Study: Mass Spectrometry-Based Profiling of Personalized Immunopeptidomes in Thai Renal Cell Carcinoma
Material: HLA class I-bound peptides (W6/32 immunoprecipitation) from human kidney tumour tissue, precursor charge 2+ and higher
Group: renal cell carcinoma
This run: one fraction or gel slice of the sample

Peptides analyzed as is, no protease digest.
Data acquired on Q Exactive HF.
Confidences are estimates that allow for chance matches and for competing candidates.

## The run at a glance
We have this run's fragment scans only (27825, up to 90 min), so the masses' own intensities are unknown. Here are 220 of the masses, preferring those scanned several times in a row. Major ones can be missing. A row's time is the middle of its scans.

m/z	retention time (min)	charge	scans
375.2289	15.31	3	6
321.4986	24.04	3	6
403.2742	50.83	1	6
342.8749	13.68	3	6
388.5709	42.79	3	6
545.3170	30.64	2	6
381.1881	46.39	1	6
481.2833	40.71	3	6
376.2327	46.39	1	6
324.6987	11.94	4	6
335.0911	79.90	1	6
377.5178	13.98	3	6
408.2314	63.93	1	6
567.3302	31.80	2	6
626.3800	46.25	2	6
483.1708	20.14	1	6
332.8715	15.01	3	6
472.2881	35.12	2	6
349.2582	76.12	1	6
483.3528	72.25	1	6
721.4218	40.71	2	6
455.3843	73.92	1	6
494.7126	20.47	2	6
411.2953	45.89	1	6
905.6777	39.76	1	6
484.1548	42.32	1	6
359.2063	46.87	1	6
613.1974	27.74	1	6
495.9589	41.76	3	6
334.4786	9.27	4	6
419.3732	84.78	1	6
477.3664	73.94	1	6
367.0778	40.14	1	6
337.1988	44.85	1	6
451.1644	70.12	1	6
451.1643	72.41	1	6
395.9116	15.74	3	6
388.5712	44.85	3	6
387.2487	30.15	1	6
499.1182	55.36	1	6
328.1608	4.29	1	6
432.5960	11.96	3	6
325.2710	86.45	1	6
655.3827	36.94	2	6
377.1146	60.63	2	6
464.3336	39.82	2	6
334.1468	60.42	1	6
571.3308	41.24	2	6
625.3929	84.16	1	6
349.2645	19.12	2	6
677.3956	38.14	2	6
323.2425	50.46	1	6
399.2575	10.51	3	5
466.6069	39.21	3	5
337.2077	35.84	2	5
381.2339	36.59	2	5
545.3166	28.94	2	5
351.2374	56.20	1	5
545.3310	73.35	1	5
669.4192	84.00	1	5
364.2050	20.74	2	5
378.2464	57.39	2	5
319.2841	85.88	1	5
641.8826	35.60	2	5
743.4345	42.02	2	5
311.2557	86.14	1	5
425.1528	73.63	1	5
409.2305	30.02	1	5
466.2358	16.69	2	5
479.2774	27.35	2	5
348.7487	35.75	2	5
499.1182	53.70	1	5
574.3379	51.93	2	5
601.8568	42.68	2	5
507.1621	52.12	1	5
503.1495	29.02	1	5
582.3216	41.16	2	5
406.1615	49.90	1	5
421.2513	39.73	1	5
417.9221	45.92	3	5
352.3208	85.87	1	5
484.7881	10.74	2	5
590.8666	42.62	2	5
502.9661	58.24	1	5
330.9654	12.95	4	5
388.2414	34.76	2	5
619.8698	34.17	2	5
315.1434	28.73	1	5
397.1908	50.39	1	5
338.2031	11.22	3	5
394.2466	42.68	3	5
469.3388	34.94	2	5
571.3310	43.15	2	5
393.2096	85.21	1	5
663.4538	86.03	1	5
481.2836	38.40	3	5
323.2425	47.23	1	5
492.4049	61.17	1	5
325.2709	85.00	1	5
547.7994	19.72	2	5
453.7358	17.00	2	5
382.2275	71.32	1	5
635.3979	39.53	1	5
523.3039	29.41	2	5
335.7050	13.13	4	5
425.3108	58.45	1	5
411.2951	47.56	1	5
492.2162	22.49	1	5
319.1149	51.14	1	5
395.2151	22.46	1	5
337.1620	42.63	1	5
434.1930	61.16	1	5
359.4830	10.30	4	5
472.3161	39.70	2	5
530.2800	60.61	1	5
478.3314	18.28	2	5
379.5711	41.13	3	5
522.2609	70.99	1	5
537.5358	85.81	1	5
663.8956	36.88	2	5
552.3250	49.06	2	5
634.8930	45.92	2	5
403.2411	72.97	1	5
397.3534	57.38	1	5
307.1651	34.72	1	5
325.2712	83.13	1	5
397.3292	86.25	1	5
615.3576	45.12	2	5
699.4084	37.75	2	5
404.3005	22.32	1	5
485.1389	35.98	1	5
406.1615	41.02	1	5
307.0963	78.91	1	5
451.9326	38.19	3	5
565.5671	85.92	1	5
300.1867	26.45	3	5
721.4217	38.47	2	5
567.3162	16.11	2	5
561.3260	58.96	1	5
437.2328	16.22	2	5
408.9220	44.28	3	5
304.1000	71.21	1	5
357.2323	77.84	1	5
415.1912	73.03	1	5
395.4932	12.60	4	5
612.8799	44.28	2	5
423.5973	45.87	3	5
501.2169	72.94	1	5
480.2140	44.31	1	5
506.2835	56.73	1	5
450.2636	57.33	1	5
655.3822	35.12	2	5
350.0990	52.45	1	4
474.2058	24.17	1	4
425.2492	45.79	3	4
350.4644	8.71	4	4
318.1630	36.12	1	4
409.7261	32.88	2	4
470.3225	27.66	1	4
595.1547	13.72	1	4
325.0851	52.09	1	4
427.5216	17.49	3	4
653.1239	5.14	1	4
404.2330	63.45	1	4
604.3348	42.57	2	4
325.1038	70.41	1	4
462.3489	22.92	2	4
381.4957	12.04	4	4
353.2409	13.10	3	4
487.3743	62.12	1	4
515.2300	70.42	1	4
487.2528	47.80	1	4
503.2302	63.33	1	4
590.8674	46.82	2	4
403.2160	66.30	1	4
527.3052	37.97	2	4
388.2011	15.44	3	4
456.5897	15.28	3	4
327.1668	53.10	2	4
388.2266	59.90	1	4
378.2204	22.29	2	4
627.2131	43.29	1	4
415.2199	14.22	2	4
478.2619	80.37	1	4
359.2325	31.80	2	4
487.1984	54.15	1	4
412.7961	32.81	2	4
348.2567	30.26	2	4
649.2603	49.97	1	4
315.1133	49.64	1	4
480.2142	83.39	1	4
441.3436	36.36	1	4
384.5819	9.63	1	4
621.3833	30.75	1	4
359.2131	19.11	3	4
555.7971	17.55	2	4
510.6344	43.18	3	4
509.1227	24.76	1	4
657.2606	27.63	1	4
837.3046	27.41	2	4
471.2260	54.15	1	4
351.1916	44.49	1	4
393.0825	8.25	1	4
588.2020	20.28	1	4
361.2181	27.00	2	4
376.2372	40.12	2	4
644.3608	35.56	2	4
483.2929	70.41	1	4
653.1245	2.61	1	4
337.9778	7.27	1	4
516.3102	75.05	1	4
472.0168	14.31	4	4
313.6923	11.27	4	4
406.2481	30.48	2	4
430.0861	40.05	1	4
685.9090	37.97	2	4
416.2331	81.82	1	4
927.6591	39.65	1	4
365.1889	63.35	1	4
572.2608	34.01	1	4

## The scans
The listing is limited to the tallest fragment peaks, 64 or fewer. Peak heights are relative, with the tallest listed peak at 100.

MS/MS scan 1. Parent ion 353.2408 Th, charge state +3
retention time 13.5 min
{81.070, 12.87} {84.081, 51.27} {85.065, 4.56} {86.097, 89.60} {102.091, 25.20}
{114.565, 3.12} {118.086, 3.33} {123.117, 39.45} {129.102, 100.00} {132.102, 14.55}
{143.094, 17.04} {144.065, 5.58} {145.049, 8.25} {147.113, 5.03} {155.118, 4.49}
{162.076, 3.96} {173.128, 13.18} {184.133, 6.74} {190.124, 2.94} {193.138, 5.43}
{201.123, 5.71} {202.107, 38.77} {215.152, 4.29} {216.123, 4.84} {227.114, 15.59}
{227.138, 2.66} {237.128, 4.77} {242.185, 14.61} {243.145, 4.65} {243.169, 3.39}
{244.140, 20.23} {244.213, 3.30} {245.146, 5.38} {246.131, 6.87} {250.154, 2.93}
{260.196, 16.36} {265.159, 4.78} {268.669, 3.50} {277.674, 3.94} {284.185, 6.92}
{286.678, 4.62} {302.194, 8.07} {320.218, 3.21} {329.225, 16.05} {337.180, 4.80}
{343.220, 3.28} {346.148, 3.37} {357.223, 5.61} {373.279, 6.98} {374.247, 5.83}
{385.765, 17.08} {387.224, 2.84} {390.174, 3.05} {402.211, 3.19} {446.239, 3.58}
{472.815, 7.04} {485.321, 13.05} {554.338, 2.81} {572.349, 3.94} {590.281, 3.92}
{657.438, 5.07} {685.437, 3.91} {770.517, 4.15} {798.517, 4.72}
Suggested sequence: SRLKSILKL
P(correct): 99%
Protein: Protein LLP homolog (LLPH, Q9BRT6)
Matched peaks: {"y1+": 132.102, "y2+": 260.196, "y3+": 373.279, "b2+": 244.140, "b3+": 357.223, "b4+": 485.321, "b5+": 572.349, "b5++": 286.678, "b6+": 685.437, "b6++": 343.220, "b7+": 798.517, "y2-H2O+": 242.185, "y2-NH3+": 243.169, "b2-NH3+": 227.114, "b5-H2O+": 554.338, "b5-H2O++": 277.674, "a3+": 329.225, "a6+": 657.438, "a7+": 770.517, "imm(K-NH3)": 84.081, "imm(L/I)": 86.097}

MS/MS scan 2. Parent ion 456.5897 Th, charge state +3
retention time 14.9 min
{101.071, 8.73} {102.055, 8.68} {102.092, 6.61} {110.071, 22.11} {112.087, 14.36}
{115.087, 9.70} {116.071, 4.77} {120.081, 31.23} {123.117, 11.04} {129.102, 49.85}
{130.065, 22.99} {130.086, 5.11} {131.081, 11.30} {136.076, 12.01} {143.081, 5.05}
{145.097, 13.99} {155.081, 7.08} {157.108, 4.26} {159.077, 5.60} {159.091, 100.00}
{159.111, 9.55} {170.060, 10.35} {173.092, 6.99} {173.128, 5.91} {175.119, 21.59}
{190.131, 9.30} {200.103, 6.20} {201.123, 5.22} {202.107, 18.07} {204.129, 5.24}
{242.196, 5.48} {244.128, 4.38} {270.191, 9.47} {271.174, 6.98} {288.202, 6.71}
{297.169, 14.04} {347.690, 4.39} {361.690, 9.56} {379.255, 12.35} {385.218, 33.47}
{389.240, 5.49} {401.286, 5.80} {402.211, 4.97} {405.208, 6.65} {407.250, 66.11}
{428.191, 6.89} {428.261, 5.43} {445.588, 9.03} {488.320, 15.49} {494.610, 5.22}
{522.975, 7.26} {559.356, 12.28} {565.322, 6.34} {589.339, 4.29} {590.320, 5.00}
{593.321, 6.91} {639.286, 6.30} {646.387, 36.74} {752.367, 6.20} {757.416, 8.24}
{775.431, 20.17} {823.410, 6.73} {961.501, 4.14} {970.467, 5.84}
Suggested sequence: RIHWESASLLR
P(correct): 99%
Protein: Complement C3 (C3, P01024)
Matched peaks: {"y1+": 175.119, "y2+": 288.202, "y3+": 401.286, "y4+": 488.320, "y5+": 559.356, "y6+": 646.387, "y7+": 775.431, "y8+": 961.501, "b2+": 270.191, "b3+": 407.250, "b3++": 204.129, "b4++": 297.169, "b5++": 361.690, "b6++": 405.208, "y1-H2O+": 157.108, "y2-NH3+": 271.174, "y7-H2O+": 757.416, "b3-H2O+": 389.240, "a2+": 242.196, "a3+": 379.255, "int. SA-CO": 131.081, "int. SA": 159.077, "int. SL-CO": 173.128, "int. SL": 201.123, "imm(E)": 102.055, "imm(H)": 110.071, "imm(R-NH3)": 112.087, "imm(W)": 159.091}

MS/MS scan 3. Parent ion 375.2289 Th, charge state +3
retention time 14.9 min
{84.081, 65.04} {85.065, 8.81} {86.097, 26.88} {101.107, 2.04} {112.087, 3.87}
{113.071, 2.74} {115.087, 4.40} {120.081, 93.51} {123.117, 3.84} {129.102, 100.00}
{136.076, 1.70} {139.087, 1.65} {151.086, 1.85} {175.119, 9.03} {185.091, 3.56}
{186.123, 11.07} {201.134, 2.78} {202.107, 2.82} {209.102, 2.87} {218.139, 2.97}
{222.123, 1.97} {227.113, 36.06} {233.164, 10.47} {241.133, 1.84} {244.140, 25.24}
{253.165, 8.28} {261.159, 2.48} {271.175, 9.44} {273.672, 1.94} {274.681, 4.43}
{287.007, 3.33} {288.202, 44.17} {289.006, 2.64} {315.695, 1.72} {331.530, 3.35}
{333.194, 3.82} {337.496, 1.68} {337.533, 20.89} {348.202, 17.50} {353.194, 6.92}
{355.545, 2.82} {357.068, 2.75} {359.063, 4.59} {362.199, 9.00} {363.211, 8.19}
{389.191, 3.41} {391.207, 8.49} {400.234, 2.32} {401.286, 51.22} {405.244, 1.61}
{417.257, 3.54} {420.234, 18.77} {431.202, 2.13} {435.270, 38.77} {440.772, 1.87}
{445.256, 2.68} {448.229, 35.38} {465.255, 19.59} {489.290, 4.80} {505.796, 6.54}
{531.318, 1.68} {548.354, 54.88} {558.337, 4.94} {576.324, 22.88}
Suggested sequence: SRFGKFIRI
P(correct): 99%
Protein: Myosin-11 (MYH11, P35749) (or a close relative)
Matched peaks: {"y2+": 288.202, "y3+": 401.286, "y4+": 548.354, "y4++": 274.681, "y7++": 440.772, "b2+": 244.140, "b3+": 391.207, "b4+": 448.229, "b5+": 576.324, "b6++": 362.199, "y2-NH3+": 271.175, "b2-NH3+": 227.113, "b4-NH3+": 431.202, "b6-H2O++": 353.194, "a3+": 363.211, "a4+": 420.234, "int. GK": 186.123, "int. FI-CO": 233.164, "int. FI": 261.159, "int. FGK": 333.194, "int. FIR": 417.257, "int. RFGK": 489.290, "imm(K-NH3)": 84.081, "imm(L/I)": 86.097, "imm(K)": 101.107, "imm(R-NH3)": 112.087, "imm(F)": 120.081}

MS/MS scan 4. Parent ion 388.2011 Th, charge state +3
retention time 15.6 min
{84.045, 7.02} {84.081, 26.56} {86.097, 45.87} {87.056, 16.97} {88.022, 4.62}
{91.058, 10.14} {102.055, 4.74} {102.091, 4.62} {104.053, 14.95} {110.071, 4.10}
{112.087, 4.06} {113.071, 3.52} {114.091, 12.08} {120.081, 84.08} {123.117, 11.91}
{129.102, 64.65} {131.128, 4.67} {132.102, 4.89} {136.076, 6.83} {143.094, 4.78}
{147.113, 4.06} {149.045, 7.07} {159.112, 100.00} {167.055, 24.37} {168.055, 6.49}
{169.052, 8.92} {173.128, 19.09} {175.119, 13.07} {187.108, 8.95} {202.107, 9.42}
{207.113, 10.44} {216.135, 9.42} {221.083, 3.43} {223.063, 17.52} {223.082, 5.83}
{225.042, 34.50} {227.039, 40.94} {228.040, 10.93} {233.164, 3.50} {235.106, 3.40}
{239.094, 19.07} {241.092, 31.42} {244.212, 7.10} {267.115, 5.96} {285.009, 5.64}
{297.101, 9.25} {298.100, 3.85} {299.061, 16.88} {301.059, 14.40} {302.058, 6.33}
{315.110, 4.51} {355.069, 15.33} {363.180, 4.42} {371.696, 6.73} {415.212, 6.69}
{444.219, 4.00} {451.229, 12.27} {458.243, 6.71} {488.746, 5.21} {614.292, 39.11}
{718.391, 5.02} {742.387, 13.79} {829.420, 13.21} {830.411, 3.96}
Suggested sequence: SVFSKYFER
P(correct): 99%
Protein: Antiviral innate immune response receptor RIG-I (RIGI, O95786)
Matched peaks: {"y1+": 175.119, "y3+": 451.229, "y4+": 614.292, "y5+": 742.387, "y5++": 371.696, "y6+": 829.420, "y6++": 415.212, "y7++": 488.746, "b2+": 187.108, "y5-NH3++": 363.180, "a2+": 159.112, "imm(E-H2O)": 84.045, "imm(K-NH3)": 84.081, "imm(E)": 102.055, "imm(R-NH3)": 112.087, "imm(F)": 120.081, "imm(Y)": 136.076}

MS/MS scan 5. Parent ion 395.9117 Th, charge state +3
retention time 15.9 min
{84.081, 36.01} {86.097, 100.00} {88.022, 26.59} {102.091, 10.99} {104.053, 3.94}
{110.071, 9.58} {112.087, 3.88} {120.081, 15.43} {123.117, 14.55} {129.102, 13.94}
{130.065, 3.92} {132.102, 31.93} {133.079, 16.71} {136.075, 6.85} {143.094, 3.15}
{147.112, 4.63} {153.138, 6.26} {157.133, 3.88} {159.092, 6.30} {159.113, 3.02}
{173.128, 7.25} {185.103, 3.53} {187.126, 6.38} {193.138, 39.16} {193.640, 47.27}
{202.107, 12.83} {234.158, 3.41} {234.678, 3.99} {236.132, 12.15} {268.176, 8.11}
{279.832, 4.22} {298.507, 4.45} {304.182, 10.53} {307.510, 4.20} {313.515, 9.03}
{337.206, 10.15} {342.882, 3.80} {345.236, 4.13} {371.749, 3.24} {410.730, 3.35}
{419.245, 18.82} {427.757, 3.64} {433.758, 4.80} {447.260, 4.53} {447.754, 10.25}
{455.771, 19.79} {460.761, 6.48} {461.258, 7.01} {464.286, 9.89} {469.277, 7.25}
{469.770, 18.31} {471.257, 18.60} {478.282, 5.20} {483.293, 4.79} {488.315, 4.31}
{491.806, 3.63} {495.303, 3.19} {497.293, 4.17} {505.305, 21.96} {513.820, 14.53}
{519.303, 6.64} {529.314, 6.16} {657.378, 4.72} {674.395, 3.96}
Suggested sequence: KRINWRTVL
P(correct): 99%
Protein: Ornithine decarboxylase antizyme 1 (OAZ1, P54368)
Matched peaks: {"y1+": 132.102, "y4+": 488.315, "y5+": 674.395, "y8++": 529.314, "b6++": 427.757, "b7++": 478.282, "b2-NH3+": 268.176, "b4-NH3+": 495.303, "b6-NH3++": 419.245, "b7-H2O++": 469.277, "b7-NH3++": 469.770, "b8-NH3++": 519.303, "imm(K-NH3)": 84.081, "imm(L/I)": 86.097, "imm(R-NH3)": 112.087, "imm(W)": 159.092}

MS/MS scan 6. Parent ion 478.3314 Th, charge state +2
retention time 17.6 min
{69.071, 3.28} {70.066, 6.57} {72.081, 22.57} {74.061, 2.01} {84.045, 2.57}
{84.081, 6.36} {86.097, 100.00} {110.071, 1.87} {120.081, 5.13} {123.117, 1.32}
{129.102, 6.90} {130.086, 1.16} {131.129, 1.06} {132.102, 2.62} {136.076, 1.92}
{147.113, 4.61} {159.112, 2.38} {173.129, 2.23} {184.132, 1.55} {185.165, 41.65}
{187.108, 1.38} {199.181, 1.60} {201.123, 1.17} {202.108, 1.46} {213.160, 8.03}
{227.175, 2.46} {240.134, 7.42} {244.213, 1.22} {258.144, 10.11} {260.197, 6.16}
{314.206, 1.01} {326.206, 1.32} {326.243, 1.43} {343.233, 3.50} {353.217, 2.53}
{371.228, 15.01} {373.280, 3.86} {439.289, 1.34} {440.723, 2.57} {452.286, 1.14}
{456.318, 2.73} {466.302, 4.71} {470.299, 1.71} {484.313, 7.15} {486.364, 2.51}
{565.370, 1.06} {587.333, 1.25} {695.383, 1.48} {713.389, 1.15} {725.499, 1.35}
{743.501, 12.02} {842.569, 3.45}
Suggested sequence: IVGTVLIIK
P(correct): 99%
Protein: HLA class II histocompatibility antigen, DP alpha 1 chain (HLA-DPA1, P20036)
Matched peaks: {"y1+": 147.113, "y2+": 260.197, "y3+": 373.280, "y4+": 486.364, "y7+": 743.501, "y8+": 842.569, "b2+": 213.160, "b4+": 371.228, "b5+": 470.299, "y1-H2O+": 129.102, "y1-NH3+": 130.086, "b4-H2O+": 353.217, "b5-H2O+": 452.286, "b6-H2O+": 565.370, "a2+": 185.165, "a4+": 343.233, "int. TV-CO": 173.129, "int. LI-CO": 199.181, "int. TV": 201.123, "int. LI": 227.175, "int. VGT-H2O": 240.134, "int. VGT": 258.144, "int. TVL": 314.206, "int. VLI": 326.243, "imm(V)": 72.081, "imm(T)": 74.061, "imm(K-NH3)": 84.081, "imm(L/I)": 86.097}

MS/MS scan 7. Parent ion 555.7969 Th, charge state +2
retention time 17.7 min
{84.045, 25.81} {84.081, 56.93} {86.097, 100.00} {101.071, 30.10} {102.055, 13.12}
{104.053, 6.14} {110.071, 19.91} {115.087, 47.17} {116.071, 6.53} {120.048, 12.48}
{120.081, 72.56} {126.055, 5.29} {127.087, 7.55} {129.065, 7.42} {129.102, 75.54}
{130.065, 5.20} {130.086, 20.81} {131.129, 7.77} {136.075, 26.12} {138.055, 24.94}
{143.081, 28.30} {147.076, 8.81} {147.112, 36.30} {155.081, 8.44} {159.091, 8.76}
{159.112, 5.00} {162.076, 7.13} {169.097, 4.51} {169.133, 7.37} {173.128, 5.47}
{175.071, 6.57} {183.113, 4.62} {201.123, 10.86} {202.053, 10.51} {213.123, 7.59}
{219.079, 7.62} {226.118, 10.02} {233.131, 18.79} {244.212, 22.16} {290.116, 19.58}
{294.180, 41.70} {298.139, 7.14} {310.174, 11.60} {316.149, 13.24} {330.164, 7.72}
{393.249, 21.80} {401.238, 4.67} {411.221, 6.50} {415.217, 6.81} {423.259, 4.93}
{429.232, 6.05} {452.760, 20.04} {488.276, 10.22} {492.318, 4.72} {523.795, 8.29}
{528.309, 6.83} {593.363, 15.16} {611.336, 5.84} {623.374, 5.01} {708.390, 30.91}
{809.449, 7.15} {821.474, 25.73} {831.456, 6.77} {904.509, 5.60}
Suggested sequence: AAM[+15.9949]LDTVVFK
P(correct): 99%
Protein: 26S proteasome non-ATPase regulatory subunit 14 (PSMD14, O00487)
Matched peaks: {"y1+": 147.112, "y2+": 294.180, "y3+": 393.249, "y4+": 492.318, "y5+": 593.363, "y6+": 708.390, "y7+": 821.474, "b2+": 143.081, "b3+": 290.116, "y1-H2O+": 129.102, "y1-NH3+": 130.086, "y8-CH4SO+": 904.509, "b3-CH4SO+": 226.118, "a2+": 115.087, "prec-CH4SO++": 523.795, "int. TV-CO": 173.128, "int. TV-H2O": 183.113, "int. TV": 201.123, "int. AM[+15.9949]": 219.079, "int. DTV-H2O": 298.139, "int. DTV": 316.149, "int. LDT": 330.164, "int. DTVV": 415.217, "int. LDTV": 429.232, "imm(K-NH3)": 84.081, "imm(L/I)": 86.097, "imm(M)": 104.053, "imm(F)": 120.081}

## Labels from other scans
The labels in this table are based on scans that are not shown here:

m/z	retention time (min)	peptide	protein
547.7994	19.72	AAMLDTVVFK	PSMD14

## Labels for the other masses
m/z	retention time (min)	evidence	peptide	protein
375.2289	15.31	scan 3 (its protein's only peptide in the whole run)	SRFGKFIRI	MYH11 (or a close relative) (rests on one peptide)
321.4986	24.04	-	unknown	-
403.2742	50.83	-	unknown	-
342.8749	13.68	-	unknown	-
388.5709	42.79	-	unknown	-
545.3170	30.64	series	probably an ethoxylated polymer, one of a series 44.026 Da apart in neutral mass	-
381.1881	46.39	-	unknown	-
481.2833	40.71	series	probably an ethoxylated polymer, one of a series 44.026 Da apart in neutral mass	-
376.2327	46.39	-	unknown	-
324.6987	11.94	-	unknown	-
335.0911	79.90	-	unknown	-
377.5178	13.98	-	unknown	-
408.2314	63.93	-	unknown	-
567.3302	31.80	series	probably an ethoxylated polymer, one of a series 44.026 Da apart in neutral mass	-
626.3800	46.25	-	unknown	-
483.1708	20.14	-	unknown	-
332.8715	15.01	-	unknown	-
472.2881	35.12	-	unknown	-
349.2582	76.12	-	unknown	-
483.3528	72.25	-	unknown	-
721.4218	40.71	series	probably an ethoxylated polymer, one of a series 44.026 Da apart in neutral mass	-
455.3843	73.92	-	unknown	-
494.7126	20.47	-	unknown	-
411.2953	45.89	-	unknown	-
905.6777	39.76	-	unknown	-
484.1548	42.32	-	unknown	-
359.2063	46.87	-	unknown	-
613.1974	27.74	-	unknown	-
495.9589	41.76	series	probably an ethoxylated polymer, one of a series 44.026 Da apart in neutral mass	-
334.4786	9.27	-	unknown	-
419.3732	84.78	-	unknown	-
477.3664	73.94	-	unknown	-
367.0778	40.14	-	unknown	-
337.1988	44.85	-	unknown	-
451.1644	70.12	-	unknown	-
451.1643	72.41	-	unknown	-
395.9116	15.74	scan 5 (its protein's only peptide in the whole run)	KRINWRTVL	OAZ1 (rests on one peptide)
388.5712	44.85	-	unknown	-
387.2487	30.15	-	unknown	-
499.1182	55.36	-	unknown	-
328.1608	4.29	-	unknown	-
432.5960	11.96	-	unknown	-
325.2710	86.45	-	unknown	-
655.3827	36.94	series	probably an ethoxylated polymer, one of a series 44.026 Da apart in neutral mass	-
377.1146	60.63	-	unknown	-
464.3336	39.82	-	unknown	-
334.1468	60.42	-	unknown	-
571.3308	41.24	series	probably an ethoxylated polymer, one of a series 44.026 Da apart in neutral mass	-
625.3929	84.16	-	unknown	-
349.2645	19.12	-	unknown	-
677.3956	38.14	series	probably an ethoxylated polymer, one of a series 44.026 Da apart in neutral mass	-
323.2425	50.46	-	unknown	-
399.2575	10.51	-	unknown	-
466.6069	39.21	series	probably an ethoxylated polymer, one of a series 44.026 Da apart in neutral mass	-
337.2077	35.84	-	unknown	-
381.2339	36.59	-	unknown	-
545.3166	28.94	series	probably an ethoxylated polymer, one of a series 44.026 Da apart in neutral mass	-
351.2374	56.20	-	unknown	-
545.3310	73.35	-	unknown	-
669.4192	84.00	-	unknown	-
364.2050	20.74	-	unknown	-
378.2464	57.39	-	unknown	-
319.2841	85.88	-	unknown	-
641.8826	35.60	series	probably an ethoxylated polymer, one of a series 44.026 Da apart in neutral mass	-
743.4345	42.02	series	probably an ethoxylated polymer, one of a series 44.026 Da apart in neutral mass	-
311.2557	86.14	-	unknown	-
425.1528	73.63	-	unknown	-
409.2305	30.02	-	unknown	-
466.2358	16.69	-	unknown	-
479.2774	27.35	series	probably an ethoxylated polymer, one of a series 44.026 Da apart in neutral mass	-
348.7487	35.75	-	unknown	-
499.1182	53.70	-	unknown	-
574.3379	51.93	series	probably an ethoxylated polymer, one of a series 44.026 Da apart in neutral mass	-
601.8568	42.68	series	probably an ethoxylated polymer, one of a series 44.026 Da apart in neutral mass	-
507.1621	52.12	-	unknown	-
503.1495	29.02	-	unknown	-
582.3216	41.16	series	probably an ethoxylated polymer, one of a series 44.026 Da apart in neutral mass	-
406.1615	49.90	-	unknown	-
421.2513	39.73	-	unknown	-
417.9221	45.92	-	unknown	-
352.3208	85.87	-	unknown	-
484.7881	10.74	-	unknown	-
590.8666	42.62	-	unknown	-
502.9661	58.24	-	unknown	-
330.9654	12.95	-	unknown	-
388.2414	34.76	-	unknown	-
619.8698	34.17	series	probably an ethoxylated polymer, one of a series 44.026 Da apart in neutral mass	-
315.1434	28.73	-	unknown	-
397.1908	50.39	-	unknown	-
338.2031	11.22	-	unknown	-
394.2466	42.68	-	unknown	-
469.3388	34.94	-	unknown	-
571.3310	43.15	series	probably an ethoxylated polymer, one of a series 44.026 Da apart in neutral mass	-
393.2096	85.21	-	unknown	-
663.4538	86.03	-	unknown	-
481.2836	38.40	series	probably an ethoxylated polymer, one of a series 44.026 Da apart in neutral mass	-
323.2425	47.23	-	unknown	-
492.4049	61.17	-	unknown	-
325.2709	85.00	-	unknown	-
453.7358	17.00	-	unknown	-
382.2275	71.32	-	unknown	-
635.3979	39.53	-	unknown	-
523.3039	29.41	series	probably an ethoxylated polymer, one of a series 44.026 Da apart in neutral mass	-
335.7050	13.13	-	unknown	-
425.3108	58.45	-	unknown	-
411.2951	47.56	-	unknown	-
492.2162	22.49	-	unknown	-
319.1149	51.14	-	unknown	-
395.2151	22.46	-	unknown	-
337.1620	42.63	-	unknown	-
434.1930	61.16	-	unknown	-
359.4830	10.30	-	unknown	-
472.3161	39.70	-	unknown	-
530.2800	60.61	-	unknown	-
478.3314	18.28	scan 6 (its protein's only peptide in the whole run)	IVGTVLIIK	HLA-DPA1 (rests on one peptide)
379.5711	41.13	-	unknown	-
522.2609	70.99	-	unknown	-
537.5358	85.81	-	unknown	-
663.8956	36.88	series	probably an ethoxylated polymer, one of a series 44.026 Da apart in neutral mass	-
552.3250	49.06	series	probably an ethoxylated polymer, one of a series 44.026 Da apart in neutral mass	-
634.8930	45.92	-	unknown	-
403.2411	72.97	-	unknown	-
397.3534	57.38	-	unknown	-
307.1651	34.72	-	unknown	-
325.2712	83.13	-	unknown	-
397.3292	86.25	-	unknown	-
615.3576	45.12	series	probably an ethoxylated polymer, one of a series 44.026 Da apart in neutral mass	-
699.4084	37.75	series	probably an ethoxylated polymer, one of a series 44.026 Da apart in neutral mass	-
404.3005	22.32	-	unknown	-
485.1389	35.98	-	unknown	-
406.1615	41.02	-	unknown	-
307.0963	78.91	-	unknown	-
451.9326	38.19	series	probably an ethoxylated polymer, one of a series 44.026 Da apart in neutral mass	-
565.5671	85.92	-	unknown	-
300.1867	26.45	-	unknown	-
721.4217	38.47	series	probably an ethoxylated polymer, one of a series 44.026 Da apart in neutral mass	-
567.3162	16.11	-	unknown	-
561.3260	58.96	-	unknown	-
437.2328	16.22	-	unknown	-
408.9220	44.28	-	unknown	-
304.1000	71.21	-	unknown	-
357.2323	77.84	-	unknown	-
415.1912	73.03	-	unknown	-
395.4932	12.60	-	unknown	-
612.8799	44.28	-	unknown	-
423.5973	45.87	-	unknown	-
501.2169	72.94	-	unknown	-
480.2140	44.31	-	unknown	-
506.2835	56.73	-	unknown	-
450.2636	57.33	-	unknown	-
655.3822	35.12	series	probably an ethoxylated polymer, one of a series 44.026 Da apart in neutral mass	-
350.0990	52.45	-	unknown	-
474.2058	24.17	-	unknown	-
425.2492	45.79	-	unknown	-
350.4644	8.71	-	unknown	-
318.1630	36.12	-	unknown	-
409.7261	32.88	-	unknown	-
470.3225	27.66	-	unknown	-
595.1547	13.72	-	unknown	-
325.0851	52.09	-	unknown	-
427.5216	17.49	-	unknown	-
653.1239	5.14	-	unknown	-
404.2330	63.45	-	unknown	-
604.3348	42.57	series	probably an ethoxylated polymer, one of a series 44.026 Da apart in neutral mass	-
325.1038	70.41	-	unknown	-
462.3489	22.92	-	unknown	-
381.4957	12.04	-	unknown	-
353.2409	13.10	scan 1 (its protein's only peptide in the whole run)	SRLKSILKL	LLPH (rests on one peptide)
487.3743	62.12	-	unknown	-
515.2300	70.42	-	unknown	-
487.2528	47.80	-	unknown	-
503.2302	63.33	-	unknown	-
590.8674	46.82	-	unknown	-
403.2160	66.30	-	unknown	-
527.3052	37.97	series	probably an ethoxylated polymer, one of a series 44.026 Da apart in neutral mass	-
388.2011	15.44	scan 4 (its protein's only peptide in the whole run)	SVFSKYFER	RIGI (rests on one peptide)
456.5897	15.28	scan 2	RIHWESASLLR	C3
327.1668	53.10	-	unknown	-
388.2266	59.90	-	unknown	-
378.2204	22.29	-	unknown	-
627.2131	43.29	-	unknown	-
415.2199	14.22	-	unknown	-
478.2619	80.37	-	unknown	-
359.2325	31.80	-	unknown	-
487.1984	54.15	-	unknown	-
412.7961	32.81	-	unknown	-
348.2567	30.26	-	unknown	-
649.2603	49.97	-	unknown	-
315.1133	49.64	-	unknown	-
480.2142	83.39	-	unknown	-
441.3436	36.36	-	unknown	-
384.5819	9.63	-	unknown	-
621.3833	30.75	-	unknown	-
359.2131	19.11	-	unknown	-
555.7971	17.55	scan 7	AAM[+15.9949]LDTVVFK	PSMD14
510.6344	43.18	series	probably an ethoxylated polymer, one of a series 44.026 Da apart in neutral mass	-
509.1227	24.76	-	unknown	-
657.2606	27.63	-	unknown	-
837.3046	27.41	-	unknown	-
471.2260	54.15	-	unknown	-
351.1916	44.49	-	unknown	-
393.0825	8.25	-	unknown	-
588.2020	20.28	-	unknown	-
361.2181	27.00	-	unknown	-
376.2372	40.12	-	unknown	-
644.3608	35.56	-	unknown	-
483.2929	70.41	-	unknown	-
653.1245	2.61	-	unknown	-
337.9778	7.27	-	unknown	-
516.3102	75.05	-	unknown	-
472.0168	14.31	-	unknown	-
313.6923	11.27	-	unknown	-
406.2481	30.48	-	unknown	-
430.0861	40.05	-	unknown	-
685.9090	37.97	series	probably an ethoxylated polymer, one of a series 44.026 Da apart in neutral mass	-
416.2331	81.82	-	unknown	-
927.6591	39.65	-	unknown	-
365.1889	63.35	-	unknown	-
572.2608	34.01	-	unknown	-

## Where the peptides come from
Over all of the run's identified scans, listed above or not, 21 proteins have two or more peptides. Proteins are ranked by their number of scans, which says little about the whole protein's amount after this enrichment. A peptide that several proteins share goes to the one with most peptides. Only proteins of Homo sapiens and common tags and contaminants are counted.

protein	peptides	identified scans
Unconventional myosin-Ic (MYO1C, O00159)	2	17
26S proteasome non-ATPase regulatory subunit 14 (PSMD14, O00487)	2	17
Dynein light chain roadblock-type 1 (DYNLRB1, Q9NP97)	3	15
Lysosome-associated membrane glycoprotein 1 (LAMP1, P11279)	3	9
Neuroblast differentiation-associated protein AHNAK (AHNAK, Q09666)	6	8
Complement C3 (C3, P01024)	3	5
General transcription factor II-I (GTF2I, P78347)	2	5
Transformation/transcription domain-associated protein (TRRAP, Q9Y4A5)	4	4
Histone H2B type 1-D (H2BC5, P58876) (or a close relative)	2	4
Importin-8 (IPO8, O15397)	2	3
Galectin-3 (LGALS3, P17931)	2	2
WD repeat-containing protein 1 (WDR1, O75083)	2	2
eIF5-mimic protein 1 (BZW2, Q9Y6E2)	2	2
Transketolase (TKT, P29401)	2	2
Programmed cell death 6-interacting protein (PDCD6IP, Q8WUM4)	2	2
Eukaryotic translation initiation factor 3 subunit B (EIF3B, P55884)	2	2
Dipeptidyl peptidase 1 (CTSC, P53634)	2	2
Nuclear pore complex protein Nup133 (NUP133, Q8WUM0)	2	2
1-phosphatidylinositol 3-phosphate 5-kinase (PIKFYVE, Q9Y2I7)	2	2
Fibronectin (FN1, P02751)	2	2
Aryl hydrocarbon receptor (AHR, P35869)	2	2